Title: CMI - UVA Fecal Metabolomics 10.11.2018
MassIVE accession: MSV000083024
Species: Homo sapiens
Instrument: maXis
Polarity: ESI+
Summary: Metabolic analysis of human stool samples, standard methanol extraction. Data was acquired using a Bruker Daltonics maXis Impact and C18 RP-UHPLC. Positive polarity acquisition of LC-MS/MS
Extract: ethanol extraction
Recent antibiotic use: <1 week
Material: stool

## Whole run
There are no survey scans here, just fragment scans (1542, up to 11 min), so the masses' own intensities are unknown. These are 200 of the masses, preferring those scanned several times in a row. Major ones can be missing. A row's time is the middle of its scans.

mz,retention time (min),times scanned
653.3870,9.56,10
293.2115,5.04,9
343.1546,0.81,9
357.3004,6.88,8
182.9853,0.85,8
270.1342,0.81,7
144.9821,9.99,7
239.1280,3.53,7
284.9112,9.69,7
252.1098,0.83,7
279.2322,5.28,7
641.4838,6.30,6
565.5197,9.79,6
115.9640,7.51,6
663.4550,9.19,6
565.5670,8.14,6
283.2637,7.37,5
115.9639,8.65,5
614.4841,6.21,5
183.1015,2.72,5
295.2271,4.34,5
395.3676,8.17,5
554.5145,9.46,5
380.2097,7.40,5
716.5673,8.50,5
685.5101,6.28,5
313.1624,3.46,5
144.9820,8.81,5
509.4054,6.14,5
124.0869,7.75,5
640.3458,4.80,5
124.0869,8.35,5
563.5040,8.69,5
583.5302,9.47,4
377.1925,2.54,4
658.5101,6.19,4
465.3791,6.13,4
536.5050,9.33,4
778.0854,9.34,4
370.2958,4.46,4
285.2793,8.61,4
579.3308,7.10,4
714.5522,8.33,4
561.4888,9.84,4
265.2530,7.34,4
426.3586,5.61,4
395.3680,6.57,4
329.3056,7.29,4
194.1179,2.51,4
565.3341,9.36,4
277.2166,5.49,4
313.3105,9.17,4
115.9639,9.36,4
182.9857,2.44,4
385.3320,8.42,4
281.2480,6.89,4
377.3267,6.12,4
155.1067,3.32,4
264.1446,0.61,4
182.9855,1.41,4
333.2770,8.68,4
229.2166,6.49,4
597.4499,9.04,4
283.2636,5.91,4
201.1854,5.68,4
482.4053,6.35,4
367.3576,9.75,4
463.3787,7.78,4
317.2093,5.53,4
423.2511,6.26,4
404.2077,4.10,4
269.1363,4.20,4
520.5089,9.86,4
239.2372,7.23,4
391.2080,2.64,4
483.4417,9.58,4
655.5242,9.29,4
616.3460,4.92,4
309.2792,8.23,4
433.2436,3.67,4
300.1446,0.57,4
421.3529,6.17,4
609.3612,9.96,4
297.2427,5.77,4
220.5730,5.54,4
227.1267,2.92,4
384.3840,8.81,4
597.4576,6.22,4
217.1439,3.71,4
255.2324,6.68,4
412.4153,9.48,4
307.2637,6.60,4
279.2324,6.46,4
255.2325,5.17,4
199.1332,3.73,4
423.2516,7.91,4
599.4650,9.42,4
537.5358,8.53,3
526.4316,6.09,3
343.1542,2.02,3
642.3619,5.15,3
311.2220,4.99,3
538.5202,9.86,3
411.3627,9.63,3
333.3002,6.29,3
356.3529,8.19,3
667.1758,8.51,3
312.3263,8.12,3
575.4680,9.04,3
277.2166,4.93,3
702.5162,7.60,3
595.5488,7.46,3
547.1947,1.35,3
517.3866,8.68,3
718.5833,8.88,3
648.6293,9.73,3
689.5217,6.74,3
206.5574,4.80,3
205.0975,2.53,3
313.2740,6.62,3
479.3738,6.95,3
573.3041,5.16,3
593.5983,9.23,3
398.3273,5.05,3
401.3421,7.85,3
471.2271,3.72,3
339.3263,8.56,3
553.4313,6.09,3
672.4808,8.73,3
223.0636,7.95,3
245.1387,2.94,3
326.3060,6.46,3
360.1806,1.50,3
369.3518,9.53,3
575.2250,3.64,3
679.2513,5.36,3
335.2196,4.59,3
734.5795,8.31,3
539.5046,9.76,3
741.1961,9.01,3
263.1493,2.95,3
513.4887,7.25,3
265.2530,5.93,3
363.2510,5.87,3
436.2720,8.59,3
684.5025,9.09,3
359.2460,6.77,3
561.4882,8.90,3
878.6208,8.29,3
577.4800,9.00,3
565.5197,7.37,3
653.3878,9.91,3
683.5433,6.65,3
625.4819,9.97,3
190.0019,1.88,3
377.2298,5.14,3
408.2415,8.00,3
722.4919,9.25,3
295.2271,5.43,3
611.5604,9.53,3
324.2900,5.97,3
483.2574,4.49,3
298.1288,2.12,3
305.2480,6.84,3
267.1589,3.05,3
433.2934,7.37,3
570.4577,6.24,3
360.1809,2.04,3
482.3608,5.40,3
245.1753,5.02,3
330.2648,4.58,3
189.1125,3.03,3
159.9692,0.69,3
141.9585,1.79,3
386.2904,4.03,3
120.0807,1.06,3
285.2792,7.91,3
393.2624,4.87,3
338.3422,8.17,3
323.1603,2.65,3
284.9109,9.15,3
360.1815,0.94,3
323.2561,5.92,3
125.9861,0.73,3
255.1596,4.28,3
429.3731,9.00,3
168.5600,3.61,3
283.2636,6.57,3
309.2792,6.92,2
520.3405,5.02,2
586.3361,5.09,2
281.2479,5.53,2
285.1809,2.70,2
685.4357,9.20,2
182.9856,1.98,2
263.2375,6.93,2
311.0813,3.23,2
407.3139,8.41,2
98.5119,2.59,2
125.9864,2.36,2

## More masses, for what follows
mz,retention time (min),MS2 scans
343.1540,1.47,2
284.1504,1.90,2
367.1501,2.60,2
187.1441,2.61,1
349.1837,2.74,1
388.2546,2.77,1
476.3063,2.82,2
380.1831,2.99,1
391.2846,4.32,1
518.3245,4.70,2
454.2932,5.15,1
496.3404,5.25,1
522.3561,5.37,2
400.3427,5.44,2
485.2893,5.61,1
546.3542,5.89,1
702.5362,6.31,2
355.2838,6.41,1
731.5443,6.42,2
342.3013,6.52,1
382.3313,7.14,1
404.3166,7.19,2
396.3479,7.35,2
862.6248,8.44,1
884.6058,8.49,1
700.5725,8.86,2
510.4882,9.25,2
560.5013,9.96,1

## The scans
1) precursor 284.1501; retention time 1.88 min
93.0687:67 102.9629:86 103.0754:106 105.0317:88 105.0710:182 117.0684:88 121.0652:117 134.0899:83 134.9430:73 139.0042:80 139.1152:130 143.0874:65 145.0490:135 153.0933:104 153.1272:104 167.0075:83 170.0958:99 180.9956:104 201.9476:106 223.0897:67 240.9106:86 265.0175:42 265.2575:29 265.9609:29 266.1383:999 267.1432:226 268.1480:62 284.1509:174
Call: Tentatively 3,4,5,6-tetrahydroxy-2-(2-phenylethylamino)hexanal, O=CC(NCCc1ccccc1)C(O)C(O)C(O)CO or a related isomer (C14H21NO5, [M+H]+). This scan alone may not settle the call.
Fragment ions:
  103.0754 = C5H11O2+
  121.0652 = C8H9O+
  145.0490 = C6H9O4+
  153.1272 = C10H17O+
  170.0958 = C12H12N+
  266.1383 = C14H20NO4+ (loss of H2O)
  284.1509 = C14H22NO5+ (precursor)
Structure candidates for C14H21NO5 [M+H]+, most likely first:
  3,4,5,6-tetrahydroxy-2-(2-phenylethylamino)hexanal, O=CC(NCCc1ccccc1)C(O)C(O)C(O)CO (35%)
  something else (65%)

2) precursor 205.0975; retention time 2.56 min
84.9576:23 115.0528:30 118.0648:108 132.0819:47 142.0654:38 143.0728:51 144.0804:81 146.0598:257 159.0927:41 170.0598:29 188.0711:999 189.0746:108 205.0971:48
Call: [M+H]+ of Tryptophan (C11H12N2O2); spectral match. NC(Cc1c[nH]c2ccccc12)C(=O)O Ambiguous: O=C(O)CNCc1c[nH]c2ccccc12 fits too.
Fragment ions:
  118.0648 = C8H8N+ (loss of C3H5NO2)
  142.0654 = C10H8N+ (loss of CH5NO2)
  144.0804 = C10H10N+ (loss of CH3NO2)
  146.0598 = C9H8NO+ (loss of C2H5NO)
  170.0598 = C11H8NO+ (loss of H2O + NH3)
  188.0711 = C11H10NO2+ (loss of NH3)
  205.0971 = C11H13N2O2+ (precursor)

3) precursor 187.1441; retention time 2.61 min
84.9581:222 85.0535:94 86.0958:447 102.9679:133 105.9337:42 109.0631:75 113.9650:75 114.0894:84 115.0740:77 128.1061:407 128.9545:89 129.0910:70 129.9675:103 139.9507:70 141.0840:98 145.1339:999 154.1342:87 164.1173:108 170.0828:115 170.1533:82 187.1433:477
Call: Tentatively N-(5-acetamidopentyl)acetamide, CC(=O)NCCCCCNC(C)=O or a related isomer (C9H18N2O2, [M+H]+). This scan alone may not settle the call.
Fragment ions:
  86.0958 = C5H12N+
  128.1061 = C7H14NO+ (loss of C2H5NO)
  129.0910 = C7H13O2+ (loss of C2H6N2)
  145.1339 = C7H17N2O+ (loss of C2H2O)
  187.1433 = C9H19N2O2+ (precursor)
Structure candidates for C9H18N2O2 [M+H]+, most likely first:
  N-(5-acetamidopentyl)acetamide, CC(=O)NCCCCCNC(C)=O (46%)
  something else (54%)

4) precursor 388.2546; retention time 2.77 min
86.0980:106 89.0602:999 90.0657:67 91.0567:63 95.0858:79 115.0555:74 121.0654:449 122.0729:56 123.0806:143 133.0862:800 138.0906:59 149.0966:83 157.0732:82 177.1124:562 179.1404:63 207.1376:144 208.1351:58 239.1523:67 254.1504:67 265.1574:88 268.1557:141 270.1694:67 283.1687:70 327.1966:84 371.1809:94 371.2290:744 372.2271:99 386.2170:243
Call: [M+NH4]+ of C16H34O9, probably Octaethylene glycol, OCCOCCOCCOCCOCCOCCOCCOCCO.
Fragment ions:
  89.0602 = C4H9O2+
  95.0858 = C7H11+
  121.0654 = C8H9O+
  123.0806 = C8H11O+
  133.0862 = C6H13O3+
  149.0966 = C10H13O+
  177.1124 = C8H17O4+
  207.1376 = C13H19O2+
  270.1694 = C14H24NO4+
Structure candidates for C16H34O9 [M+NH4]+, most likely first:
  Octaethylene glycol, OCCOCCOCCOCCOCCOCCOCCOCCO (82%)
  something else (18%)

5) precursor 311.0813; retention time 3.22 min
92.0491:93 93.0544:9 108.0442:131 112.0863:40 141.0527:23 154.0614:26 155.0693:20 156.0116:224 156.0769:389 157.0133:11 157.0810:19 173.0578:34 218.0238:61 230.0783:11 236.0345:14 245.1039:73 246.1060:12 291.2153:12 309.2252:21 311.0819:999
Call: C12H14N4O4S, seen as [M+H]+. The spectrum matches Sulfadimethoxine, c1cc(N)ccc1S(=O)(=O)Nc1cc(OC)nc(OC)n1 (MSI level 2). The isomer Sulfadoxine (COc1ncnc(NS(=O)(=O)c2ccc(N)cc2)c1OC) fits about as well.
Fragment ions:
  92.0491 = C6H6N+
  108.0442 = C6H6NO+
  154.0614 = C6H8N3O2+
  155.0693 = C8H11O3+
  156.0116 = C6H6NO2S+
  156.0769 = C6H10N3O2+
  218.0238 = C6H8N3O4S+ (loss of C6H7N)
  245.1039 = C12H13N4O2+ (loss of H2O2S)
  311.0819 = C12H15N4O4S+ (precursor)

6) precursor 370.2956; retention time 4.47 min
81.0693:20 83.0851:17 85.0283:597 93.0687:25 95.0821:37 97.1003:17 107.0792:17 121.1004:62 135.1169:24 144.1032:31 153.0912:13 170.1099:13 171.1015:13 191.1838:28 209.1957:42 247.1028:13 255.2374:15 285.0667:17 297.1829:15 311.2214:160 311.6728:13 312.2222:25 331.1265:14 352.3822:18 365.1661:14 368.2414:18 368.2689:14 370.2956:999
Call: CAR 14:1, C21H39NO4, [M+H]+; acylcarnitine by its class-specific fragments.
Fragment ions:
  85.0283 = C4H5O2+
  121.1004 = C9H13+
  135.1169 = C10H15+
  311.2214 = C18H31O4+ (loss of C3H9N)
  370.2956 = C21H40NO4+ (precursor)

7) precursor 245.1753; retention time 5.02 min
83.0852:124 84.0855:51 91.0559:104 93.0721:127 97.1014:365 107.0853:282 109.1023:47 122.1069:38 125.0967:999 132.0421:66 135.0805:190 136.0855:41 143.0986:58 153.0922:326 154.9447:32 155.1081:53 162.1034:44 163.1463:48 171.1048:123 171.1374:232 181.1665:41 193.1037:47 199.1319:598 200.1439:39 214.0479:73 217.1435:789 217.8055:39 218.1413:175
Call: [M+H]+ of C13H24O4, probably Diethyl azelate, CCOC(=O)CCCCCCCC(=O)OCC. Class: Fatty Acyls.
Fragment ions:
  83.0852 = C6H11+
  97.1014 = C7H13+
  107.0853 = C8H11+
  125.0967 = C8H13O+
  171.1374 = C10H19O2+ (loss of C3H6O2)
  199.1319 = C11H19O3+ (loss of C2H6O)
  217.1435 = C11H21O4+ (loss of C2H4)
Structure candidates for C13H24O4 [M+H]+, most likely first:
  Diethyl azelate, CCOC(=O)CCCCCCCC(=O)OCC (78%)
  something else (22%)

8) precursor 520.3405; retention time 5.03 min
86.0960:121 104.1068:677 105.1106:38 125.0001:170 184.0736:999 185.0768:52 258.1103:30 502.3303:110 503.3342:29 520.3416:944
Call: [M+H]+ of LPC 18:2, C26H50NO7P (rule-based lipid annotation).
Fragment ions:
  86.0960 = C5H12N+
  104.1068 = C5H14NO+
  125.0001 = C2H6O4P+
  184.0736 = C5H15NO4P+
  502.3303 = C26H49NO6P+ (loss of H2O)
  520.3416 = C26H51NO7P+ (precursor)

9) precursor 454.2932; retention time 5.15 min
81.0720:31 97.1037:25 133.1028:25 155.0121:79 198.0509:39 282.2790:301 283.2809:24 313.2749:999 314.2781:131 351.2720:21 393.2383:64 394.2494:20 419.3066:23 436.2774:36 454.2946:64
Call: [M+H]+ of LPE 16:0, C21H44NO7P (rule-based lipid annotation). The spectrum gives chain length, not branching or attachment site.
Fragment ions:
  282.2790 = C18H36NO+
  454.2946 = C21H45NO7P+ (precursor)

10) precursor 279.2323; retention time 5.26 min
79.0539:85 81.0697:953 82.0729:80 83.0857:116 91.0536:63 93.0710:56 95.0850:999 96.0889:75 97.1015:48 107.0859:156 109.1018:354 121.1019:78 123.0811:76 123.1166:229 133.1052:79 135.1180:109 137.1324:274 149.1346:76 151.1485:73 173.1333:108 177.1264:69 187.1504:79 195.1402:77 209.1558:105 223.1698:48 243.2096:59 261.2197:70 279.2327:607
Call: Probably FA 18:3, C18H30O2, as [M+H]+.
Fragment ions:
  79.0539 = C6H7+
  81.0697 = C6H9+
  83.0857 = C6H11+
  91.0536 = C7H7+
  95.0850 = C7H11+
  97.1015 = C7H13+
  107.0859 = C8H11+
  109.1018 = C8H13+
  121.1019 = C9H13+
  123.0811 = C8H11O+
  123.1166 = C9H15+
  137.1324 = C10H17+
  151.1485 = C11H19+
  177.1264 = C12H17O+
  223.1698 = C14H23O2+ (loss of C4H8)
  279.2327 = C18H31O2+ (precursor)

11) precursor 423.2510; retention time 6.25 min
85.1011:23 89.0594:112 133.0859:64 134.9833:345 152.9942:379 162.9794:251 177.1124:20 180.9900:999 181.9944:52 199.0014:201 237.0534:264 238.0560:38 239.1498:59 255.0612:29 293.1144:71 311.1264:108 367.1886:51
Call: [M+H]+ of C20H39O7P, probably dibutyl 2-dibutoxyphosphorylbutanedioate, CCCCOC(=O)CC(C(=O)OCCCC)P(=O)(OCCCC)OCCCC.
Fragment ions:
  89.0594 = C4H9O2+
  133.0859 = C6H13O3+
  134.9833 = C3H4O4P+
  152.9942 = C3H6O5P+
  162.9794 = C4H4O5P+
  180.9900 = C4H6O6P+
  293.1144 = C12H22O6P+
  367.1886 = C16H32O7P+ (loss of C4H8)
Structure candidates for C20H39O7P [M+H]+, most likely first:
  dibutyl 2-dibutoxyphosphorylbutanedioate, CCCCOC(=O)CC(C(=O)OCCCC)P(=O)(OCCCC)OCCCC (76%)
  something else (24%)

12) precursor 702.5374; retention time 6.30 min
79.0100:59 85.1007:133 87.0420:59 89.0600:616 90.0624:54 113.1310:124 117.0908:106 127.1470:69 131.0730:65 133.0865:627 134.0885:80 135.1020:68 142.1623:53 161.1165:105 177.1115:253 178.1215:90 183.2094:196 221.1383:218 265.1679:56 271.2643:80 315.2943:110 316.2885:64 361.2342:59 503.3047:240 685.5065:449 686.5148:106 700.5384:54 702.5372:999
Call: Tentatively CCCCCCCCCCCCCOCCOCCOCCOCCOCCOCCOCCOCCOCCOCCOCCO or a related isomer (C35H72O12, [M+NH4]+). Class: Organooxygen compounds.
Fragment ions:
  85.1007 = C6H13+
  89.0600 = C4H9O2+
  117.0908 = C6H13O2+
  133.0865 = C6H13O3+
  135.1020 = C6H15O3+
  161.1165 = C8H17O3+
  177.1115 = C8H17O4+
  221.1383 = C10H21O5+
  503.3047 = C22H47O12+
  702.5372 = C35H76NO12+ (precursor)
Structure candidates for C35H72O12 [M+NH4]+, most likely first:
  CCCCCCCCCCCCCOCCOCCOCCOCCOCCOCCOCCOCCOCCOCCOCCO (41%)
  CC(C)CCCCCCCCCCOCCOCCOCCOCCOCCOCCOCCOCCOCCOCCOCCO (7%)
  something else (52%)

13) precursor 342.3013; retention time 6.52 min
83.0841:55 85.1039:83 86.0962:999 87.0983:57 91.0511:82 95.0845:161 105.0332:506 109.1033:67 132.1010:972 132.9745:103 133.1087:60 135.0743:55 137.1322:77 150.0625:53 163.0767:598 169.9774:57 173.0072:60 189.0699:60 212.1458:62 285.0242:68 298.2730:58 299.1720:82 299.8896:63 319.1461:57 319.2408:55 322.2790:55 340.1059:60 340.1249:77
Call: Tentatively Leu-C14:0, CCCCCCCCCCCCCC(=O)NC(CC(C)C)C(=O)O or a related isomer (C20H39NO3, [M+H]+). This scan alone may not settle the call.
Fragment ions:
  86.0962 = C5H12N+
  95.0845 = C7H11+
  105.0332 = C7H5O+
  132.1010 = C6H14NO2+
  137.1322 = C10H17+
  298.2730 = C18H36NO2+ (loss of C2H4O)

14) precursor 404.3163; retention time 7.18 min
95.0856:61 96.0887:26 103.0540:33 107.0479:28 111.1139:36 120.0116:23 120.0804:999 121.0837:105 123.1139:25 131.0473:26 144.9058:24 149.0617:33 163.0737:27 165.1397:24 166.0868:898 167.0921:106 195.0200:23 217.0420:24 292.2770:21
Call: Tentatively Phe-C16:0, CCCCCCCCCCCCCCCC(=O)NC(Cc1ccccc1)C(=O)O or a related isomer (C25H41NO3, [M+H]+). This scan alone may not settle the call.
Fragment ions:
  95.0856 = C7H11+
  120.0804 = C8H10N+
  166.0868 = C9H12NO2+
Structure candidates for C25H41NO3 [M+H]+, most likely first:
  Phe-C16:0, CCCCCCCCCCCCCCCC(=O)NC(Cc1ccccc1)C(=O)O (38%)
  something else (62%)

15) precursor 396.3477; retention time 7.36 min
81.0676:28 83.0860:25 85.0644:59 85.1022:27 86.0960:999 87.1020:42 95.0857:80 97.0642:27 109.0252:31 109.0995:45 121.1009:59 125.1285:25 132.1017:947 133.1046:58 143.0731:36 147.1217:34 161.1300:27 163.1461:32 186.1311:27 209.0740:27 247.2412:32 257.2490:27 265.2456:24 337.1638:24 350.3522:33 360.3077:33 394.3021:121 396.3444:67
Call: Probably FA 18:1 amide of leucine, C24H45NO3, as [M+H]+.
Fragment ions:
  85.0644 = C5H9O+
  86.0960 = C5H12N+
  95.0857 = C7H11+
  121.1009 = C9H13+
  132.1017 = C6H14NO2+
  396.3444 = C24H46NO3+ (precursor)

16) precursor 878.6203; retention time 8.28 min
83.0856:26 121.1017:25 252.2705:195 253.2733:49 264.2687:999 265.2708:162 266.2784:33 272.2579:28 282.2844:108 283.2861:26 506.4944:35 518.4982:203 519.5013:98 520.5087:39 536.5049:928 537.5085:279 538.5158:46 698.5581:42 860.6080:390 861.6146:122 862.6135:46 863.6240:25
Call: Tentatively the lipid Hex2Cer 34:1;O3 (C46H87NO14, [M+H]+).
Fragment ions:
  264.2687 = C18H34N+
  536.5049 = C34H66NO3+
  698.5581 = C40H76NO8+
  860.6080 = C46H86NO13+ (loss of H2O)
  861.6146 = C46H87NO13+•

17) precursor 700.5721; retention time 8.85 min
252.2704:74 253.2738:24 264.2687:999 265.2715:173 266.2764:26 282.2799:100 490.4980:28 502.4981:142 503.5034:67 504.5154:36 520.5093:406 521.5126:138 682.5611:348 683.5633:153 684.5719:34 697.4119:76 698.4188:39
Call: HexCer 18:1;O2/16:0, C40H77NO8, [M+H]+; hexosylceramide by its class-specific fragments.
Fragment ions:
  264.2687 = C18H34N+
  282.2799 = C18H36NO+
  502.4981 = C34H64NO+
  520.5093 = C34H66NO2+
  682.5611 = C40H76NO7+ (loss of H2O)

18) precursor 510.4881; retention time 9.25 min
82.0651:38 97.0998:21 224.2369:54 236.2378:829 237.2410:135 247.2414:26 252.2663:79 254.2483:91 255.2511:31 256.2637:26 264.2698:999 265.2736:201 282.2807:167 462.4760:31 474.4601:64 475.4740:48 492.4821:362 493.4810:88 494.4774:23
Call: Lipid: Cer 32:1;O2 (C32H63NO3, [M+H]+).
Fragment ions:
  224.2369 = C15H30N+
  236.2378 = C16H30N+
  254.2483 = C16H32NO+

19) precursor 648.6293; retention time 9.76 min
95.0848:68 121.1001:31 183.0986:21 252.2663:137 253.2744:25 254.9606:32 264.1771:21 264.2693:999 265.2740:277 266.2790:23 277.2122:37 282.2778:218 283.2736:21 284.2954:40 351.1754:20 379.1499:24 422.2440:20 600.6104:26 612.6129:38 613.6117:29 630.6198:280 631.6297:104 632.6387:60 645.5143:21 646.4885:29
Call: The fragments point to ceramide: Cer 18:1;O2/24:1, C42H81NO3, [M+H]+. Double-bond positions are not determined.
Fragment ions:
  95.0848 = C7H11+
  264.2693 = C18H34N+
  630.6198 = C42H80NO2+ (loss of H2O)

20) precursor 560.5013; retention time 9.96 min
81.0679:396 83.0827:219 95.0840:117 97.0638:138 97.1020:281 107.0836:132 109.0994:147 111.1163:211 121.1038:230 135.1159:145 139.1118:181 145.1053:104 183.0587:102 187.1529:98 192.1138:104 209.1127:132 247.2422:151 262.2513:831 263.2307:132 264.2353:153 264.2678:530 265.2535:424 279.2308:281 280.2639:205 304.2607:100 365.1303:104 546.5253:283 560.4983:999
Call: Tentatively the lipid Cer 34:1;O2 (C34H67NO3, [M+Na]+). Another ion of the same compound would help confirm this.
Fragment ions:
  97.0638 = C6H9O+
  97.1020 = C7H13+
  111.1163 = C8H15+
  135.1159 = C10H15+
  139.1118 = C9H15O+
  247.2422 = C18H31+
  262.2513 = C16H33NNa+
  264.2678 = C18H34N+
  265.2535 = C18H33O+
  279.2308 = C18H31O2+
  280.2639 = C18H34NO+
  304.2607 = C18H35NNaO+
  560.4983 = C34H67NNaO3+ (precursor)

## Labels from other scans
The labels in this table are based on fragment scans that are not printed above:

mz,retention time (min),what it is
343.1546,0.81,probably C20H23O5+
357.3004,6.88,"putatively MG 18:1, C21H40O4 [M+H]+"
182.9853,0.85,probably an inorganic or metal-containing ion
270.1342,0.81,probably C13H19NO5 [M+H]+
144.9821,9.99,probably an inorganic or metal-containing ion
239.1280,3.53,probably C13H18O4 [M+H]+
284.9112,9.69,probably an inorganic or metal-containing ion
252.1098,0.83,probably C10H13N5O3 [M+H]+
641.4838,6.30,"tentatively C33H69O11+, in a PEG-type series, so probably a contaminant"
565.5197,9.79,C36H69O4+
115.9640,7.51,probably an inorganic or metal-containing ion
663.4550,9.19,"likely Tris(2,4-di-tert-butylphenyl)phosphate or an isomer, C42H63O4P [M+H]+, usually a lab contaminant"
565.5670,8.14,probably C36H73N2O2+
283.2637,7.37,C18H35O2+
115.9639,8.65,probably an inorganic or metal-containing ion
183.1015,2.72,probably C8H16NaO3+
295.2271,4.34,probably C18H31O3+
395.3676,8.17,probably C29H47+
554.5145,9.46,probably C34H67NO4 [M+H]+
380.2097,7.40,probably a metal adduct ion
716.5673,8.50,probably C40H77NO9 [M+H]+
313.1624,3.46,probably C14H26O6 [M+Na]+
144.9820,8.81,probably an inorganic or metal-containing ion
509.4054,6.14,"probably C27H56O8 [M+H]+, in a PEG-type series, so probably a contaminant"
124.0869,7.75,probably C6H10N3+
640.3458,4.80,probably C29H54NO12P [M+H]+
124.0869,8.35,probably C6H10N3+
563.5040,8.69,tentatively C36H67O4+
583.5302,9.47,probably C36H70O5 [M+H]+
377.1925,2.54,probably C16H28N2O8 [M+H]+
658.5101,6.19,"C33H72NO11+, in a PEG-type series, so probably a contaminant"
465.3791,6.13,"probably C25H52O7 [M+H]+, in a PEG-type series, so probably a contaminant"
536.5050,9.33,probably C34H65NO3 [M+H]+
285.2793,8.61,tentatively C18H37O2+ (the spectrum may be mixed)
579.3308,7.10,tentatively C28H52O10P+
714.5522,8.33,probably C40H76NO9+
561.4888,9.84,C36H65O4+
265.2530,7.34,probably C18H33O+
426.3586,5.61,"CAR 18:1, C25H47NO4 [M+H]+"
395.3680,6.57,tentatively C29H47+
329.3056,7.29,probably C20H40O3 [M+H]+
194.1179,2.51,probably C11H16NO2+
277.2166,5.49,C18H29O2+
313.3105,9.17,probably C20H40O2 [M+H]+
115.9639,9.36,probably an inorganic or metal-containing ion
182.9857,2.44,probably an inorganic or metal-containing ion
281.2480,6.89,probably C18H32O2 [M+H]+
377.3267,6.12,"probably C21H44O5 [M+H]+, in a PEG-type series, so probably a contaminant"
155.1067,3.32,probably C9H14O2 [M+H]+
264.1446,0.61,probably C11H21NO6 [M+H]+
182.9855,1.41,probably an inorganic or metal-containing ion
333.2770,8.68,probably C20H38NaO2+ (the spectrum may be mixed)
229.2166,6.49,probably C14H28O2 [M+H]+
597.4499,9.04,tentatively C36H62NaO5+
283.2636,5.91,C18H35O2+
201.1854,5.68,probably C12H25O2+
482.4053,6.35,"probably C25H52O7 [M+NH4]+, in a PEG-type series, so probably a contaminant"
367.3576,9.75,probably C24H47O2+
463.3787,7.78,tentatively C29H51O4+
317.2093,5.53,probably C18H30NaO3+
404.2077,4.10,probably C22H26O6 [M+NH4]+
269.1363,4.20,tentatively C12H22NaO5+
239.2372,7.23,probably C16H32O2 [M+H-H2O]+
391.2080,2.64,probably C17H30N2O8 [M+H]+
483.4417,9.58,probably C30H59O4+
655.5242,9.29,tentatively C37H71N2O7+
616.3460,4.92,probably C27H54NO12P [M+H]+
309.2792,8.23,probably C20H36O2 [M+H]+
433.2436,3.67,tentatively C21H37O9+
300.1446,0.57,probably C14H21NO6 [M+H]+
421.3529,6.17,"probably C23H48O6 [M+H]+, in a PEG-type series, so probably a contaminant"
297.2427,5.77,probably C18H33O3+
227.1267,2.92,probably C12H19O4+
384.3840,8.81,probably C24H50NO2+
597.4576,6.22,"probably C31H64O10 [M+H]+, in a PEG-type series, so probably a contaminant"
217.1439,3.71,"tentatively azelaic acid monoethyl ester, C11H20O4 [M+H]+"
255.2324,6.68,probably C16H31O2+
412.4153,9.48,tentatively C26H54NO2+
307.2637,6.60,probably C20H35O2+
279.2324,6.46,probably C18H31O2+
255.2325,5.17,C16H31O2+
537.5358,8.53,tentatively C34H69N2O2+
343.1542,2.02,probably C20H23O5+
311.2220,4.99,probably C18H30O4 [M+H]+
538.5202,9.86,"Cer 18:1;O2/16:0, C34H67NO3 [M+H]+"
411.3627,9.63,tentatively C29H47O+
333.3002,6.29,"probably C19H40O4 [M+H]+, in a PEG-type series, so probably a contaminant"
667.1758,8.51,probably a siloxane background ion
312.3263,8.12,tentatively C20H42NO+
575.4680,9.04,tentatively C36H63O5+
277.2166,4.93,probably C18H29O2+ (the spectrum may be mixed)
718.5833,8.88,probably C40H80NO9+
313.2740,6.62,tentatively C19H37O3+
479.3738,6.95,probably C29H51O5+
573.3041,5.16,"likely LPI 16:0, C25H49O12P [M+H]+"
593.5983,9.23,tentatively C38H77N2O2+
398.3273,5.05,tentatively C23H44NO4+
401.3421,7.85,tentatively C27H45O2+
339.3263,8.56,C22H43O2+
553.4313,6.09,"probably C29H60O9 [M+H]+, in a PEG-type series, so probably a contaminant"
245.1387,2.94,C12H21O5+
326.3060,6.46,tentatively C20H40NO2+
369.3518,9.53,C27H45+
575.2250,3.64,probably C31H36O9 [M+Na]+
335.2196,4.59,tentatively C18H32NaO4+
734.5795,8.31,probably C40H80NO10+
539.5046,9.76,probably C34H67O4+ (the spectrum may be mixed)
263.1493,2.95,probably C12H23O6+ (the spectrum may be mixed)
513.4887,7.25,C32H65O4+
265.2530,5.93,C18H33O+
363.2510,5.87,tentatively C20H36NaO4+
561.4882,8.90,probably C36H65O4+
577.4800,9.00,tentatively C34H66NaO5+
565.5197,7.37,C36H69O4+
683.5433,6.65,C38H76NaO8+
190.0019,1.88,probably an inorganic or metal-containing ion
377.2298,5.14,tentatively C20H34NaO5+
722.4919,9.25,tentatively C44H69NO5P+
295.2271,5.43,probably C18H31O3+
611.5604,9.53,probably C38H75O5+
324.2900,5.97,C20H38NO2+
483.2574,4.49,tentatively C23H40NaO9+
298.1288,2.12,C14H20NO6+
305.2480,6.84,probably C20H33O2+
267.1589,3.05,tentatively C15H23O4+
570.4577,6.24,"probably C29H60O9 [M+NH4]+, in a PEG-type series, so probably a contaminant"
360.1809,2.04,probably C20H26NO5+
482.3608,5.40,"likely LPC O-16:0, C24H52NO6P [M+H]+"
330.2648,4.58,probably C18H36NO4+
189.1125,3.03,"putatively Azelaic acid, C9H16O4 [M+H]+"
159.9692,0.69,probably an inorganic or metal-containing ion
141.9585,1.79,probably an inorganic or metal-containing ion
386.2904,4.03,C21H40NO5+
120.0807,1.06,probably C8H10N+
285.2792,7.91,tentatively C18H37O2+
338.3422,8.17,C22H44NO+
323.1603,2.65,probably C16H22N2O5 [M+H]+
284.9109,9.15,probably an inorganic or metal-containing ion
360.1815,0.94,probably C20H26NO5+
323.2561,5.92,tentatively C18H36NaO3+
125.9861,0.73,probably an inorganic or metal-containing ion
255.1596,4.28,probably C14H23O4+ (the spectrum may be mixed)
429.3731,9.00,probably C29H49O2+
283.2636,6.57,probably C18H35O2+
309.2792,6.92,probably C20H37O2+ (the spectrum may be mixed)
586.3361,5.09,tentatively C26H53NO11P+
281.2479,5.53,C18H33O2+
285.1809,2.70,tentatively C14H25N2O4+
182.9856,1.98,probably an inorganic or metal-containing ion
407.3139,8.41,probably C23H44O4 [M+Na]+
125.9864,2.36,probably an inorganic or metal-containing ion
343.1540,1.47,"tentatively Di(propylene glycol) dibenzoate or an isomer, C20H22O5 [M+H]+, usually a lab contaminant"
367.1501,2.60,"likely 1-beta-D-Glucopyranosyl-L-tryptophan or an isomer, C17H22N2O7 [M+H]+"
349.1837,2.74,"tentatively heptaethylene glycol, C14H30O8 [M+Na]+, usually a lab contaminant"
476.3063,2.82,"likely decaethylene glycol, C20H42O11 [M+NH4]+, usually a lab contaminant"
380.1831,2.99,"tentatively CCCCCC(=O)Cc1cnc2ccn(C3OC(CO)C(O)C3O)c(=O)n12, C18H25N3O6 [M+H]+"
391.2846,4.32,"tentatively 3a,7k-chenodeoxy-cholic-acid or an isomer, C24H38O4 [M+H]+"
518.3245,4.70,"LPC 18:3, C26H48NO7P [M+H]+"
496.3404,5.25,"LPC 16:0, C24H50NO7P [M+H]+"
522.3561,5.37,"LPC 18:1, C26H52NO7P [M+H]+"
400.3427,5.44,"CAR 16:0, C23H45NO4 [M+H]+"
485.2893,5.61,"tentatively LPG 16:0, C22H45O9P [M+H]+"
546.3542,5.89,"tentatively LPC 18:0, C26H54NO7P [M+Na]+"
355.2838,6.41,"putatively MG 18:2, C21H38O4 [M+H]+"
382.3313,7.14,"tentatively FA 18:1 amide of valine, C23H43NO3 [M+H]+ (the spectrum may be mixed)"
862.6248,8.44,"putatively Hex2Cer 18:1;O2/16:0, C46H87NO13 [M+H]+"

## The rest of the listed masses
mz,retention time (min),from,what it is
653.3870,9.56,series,"likely an ethoxylated polymer, one of a series 44.026 Da apart in neutral mass"
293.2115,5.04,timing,probably [M+H-H2O]+ of the molecule that gives 311.2220 (C18H30O4)
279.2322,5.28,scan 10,"likely FA 18:3, C18H30O2 [M+H]+"
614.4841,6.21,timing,"probably [M+NH4]+ of the molecule that gives 597.4576 (C31H64O10), in a PEG-type series, so probably a contaminant"
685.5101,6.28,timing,"probably [M+H]+ of the molecule that gives 702.5362 (C35H72O12), usually a lab contaminant"
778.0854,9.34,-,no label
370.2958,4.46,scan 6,"CAR 14:1, C21H39NO4 [M+H]+"
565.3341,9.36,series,"likely an ethoxylated polymer, one of a series 44.026 Da apart in neutral mass"
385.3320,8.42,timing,probably [M+H]+ of the molecule that gives 407.3139 (C23H44O4)
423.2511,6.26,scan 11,"likely dibutyl 2-dibutoxyphosphorylbutanedioate, C20H39O7P [M+H]+, usually a lab contaminant"
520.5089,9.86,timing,probably [M+H-H2O]+ of the molecule that gives 538.5202 (Cer 18:1;O2/16:0)
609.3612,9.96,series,"likely an ethoxylated polymer, one of a series 44.026 Da apart in neutral mass"
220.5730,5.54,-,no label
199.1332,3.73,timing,probably [M+H-H2O]+ of the molecule that gives 217.1439 (tentatively azelaic acid monoethyl ester)
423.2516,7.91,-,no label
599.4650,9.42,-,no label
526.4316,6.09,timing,"probably [M+NH4]+ of the molecule that gives 509.4054 (C27H56O8), in a PEG-type series, so probably a contaminant"
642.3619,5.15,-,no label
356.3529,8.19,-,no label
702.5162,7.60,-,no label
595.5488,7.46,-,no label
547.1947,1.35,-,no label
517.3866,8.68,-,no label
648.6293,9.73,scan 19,"Cer 18:1;O2/24:1, C42H81NO3 [M+H]+"
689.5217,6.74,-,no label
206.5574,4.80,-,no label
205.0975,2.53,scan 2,"putatively Tryptophan or an isomer, C11H12N2O2 [M+H]+"
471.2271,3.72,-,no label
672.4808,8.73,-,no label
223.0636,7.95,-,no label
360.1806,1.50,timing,"probably [M+NH4]+ of the molecule that gives 343.1540 (tentatively Di(propylene glycol) dibenzoate or an isomer), usually a lab contaminant"
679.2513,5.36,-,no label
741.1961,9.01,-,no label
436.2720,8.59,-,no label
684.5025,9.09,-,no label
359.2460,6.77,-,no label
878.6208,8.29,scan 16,"tentatively Hex2Cer 34:1;O3, C46H87NO14 [M+H]+"
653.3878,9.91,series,"likely an ethoxylated polymer, one of a series 44.026 Da apart in neutral mass"
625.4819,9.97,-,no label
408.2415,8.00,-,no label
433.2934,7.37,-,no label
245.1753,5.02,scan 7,"likely Diethyl azelate, C13H24O4 [M+H]+, usually a lab contaminant"
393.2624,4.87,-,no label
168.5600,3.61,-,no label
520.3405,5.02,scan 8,"LPC 18:2, C26H50NO7P [M+H]+"
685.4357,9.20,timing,"probably [M+Na]+ of the molecule that gives 663.4550 (likely Tris(2,4-di-tert-butylphenyl)phosphate or an isomer), usually a lab contaminant"
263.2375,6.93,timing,probably [M+H-H2O]+ of the molecule that gives 281.2480 (C18H32O2)
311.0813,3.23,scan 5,"putatively Sulfadimethoxine or an isomer, C12H14N4O4S [M+H]+, often an added standard"
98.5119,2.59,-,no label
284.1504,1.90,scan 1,"tentatively 3,4,5,6-tetrahydroxy-2-(2-phenylethylamino)hexanal or an isomer, C14H21NO5 [M+H]+"
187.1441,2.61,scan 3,"tentatively N-(5-acetamidopentyl)acetamide or an isomer, C9H18N2O2 [M+H]+"
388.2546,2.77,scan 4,"likely Octaethylene glycol, C16H34O9 [M+NH4]+, usually a lab contaminant"
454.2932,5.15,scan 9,"LPE 16:0, C21H44NO7P [M+H]+"
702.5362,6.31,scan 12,"tentatively CCCCCCCCCCCCCOCCOCCOCCOCCOCCOCCOCCOCCOCCOCCOCCO or an isomer, C35H72O12 [M+NH4]+, usually a lab contaminant"
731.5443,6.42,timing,probably [2M+Na]+ of the molecule that gives 355.2838 (putatively MG 18:2)
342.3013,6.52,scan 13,"tentatively Leu-C14:0 or an isomer, C20H39NO3 [M+H]+"
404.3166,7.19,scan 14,"tentatively Phe-C16:0 or an isomer, C25H41NO3 [M+H]+"
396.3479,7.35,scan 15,"likely FA 18:1 amide of leucine, C24H45NO3 [M+H]+"
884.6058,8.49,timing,probably [M+Na]+ of the molecule that gives 862.6248 (putatively Hex2Cer 18:1;O2/16:0)
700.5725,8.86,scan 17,"HexCer 18:1;O2/16:0, C40H77NO8 [M+H]+"
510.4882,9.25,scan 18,"Cer 32:1;O2, C32H63NO3 [M+H]+"
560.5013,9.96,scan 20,"tentatively Cer 34:1;O2, C34H67NO3 [M+Na]+"

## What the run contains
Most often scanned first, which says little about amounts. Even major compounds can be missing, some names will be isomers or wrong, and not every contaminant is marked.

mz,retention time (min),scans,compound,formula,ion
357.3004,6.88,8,putatively MG 18:1,C21H40O4,[M+H]+
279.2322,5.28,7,likely FA 18:3,C18H30O2,[M+H]+
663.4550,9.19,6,"likely Tris(2,4-di-tert-butylphenyl)phosphate or an isomer, usually a lab contaminant",C42H63O4P,[M+H]+
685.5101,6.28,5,"tentatively CCCCCCCCCCCCCOCCOCCOCCOCCOCCOCCOCCOCCOCCOCCOCCO or an isomer, usually a lab contaminant",C35H72O12,probably [M+H]+
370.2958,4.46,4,CAR 14:1,C21H39NO4,[M+H]+
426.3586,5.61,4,CAR 18:1,C25H47NO4,[M+H]+
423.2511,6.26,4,"likely dibutyl 2-dibutoxyphosphorylbutanedioate, usually a lab contaminant",C20H39O7P,[M+H]+
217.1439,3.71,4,tentatively azelaic acid monoethyl ester,C11H20O4,[M+H]+
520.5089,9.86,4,Cer 18:1;O2/16:0,C34H67NO3,probably [M+H-H2O]+
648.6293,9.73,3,Cer 18:1;O2/24:1,C42H81NO3,[M+H]+
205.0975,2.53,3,putatively Tryptophan or an isomer,C11H12N2O2,[M+H]+
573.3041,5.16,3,likely LPI 16:0,C25H49O12P,[M+H]+
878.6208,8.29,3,tentatively Hex2Cer 34:1;O3,C46H87NO14,[M+H]+
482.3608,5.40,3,likely LPC O-16:0,C24H52NO6P,[M+H]+
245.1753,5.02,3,"likely Diethyl azelate, usually a lab contaminant",C13H24O4,[M+H]+
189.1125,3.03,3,putatively Azelaic acid,C9H16O4,[M+H]+
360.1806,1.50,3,"tentatively Di(propylene glycol) dibenzoate or an isomer, usually a lab contaminant",C20H22O5,probably [M+NH4]+
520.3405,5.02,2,LPC 18:2,C26H50NO7P,[M+H]+
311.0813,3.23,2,"putatively Sulfadimethoxine or an isomer, often an added standard",C12H14N4O4S,[M+H]+
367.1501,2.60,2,likely 1-beta-D-Glucopyranosyl-L-tryptophan or an isomer,C17H22N2O7,[M+H]+
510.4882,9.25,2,Cer 32:1;O2,C32H63NO3,[M+H]+
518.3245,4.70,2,LPC 18:3,C26H48NO7P,[M+H]+
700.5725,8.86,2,HexCer 18:1;O2/16:0,C40H77NO8,[M+H]+
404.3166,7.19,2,tentatively Phe-C16:0 or an isomer,C25H41NO3,[M+H]+
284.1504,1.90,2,"tentatively 3,4,5,6-tetrahydroxy-2-(2-phenylethylamino)hexanal or an isomer",C14H21NO5,[M+H]+
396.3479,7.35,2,likely FA 18:1 amide of leucine,C24H45NO3,[M+H]+
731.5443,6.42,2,putatively MG 18:2,C21H38O4,probably [2M+Na]+
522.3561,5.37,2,LPC 18:1,C26H52NO7P,[M+H]+
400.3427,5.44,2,CAR 16:0,C23H45NO4,[M+H]+
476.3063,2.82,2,"likely decaethylene glycol, usually a lab contaminant",C20H42O11,[M+NH4]+
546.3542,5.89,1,tentatively LPC 18:0,C26H54NO7P,[M+Na]+
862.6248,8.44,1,putatively Hex2Cer 18:1;O2/16:0,C46H87NO13,[M+H]+
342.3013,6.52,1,tentatively Leu-C14:0 or an isomer,C20H39NO3,[M+H]+
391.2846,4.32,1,"tentatively 3a,7k-chenodeoxy-cholic-acid or an isomer",C24H38O4,[M+H]+
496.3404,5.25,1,LPC 16:0,C24H50NO7P,[M+H]+
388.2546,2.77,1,"likely Octaethylene glycol, usually a lab contaminant",C16H34O9,[M+NH4]+
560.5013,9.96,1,tentatively Cer 34:1;O2,C34H67NO3,[M+Na]+
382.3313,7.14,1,tentatively FA 18:1 amide of valine (the spectrum may be mixed),C23H43NO3,[M+H]+
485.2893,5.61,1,tentatively LPG 16:0,C22H45O9P,[M+H]+
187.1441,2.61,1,tentatively N-(5-acetamidopentyl)acetamide or an isomer,C9H18N2O2,[M+H]+
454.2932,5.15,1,LPE 16:0,C21H44NO7P,[M+H]+
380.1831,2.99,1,tentatively CCCCCC(=O)Cc1cnc2ccn(C3OC(CO)C(O)C3O)c(=O)n12,C18H25N3O6,[M+H]+
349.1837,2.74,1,"tentatively heptaethylene glycol, usually a lab contaminant",C14H30O8,[M+Na]+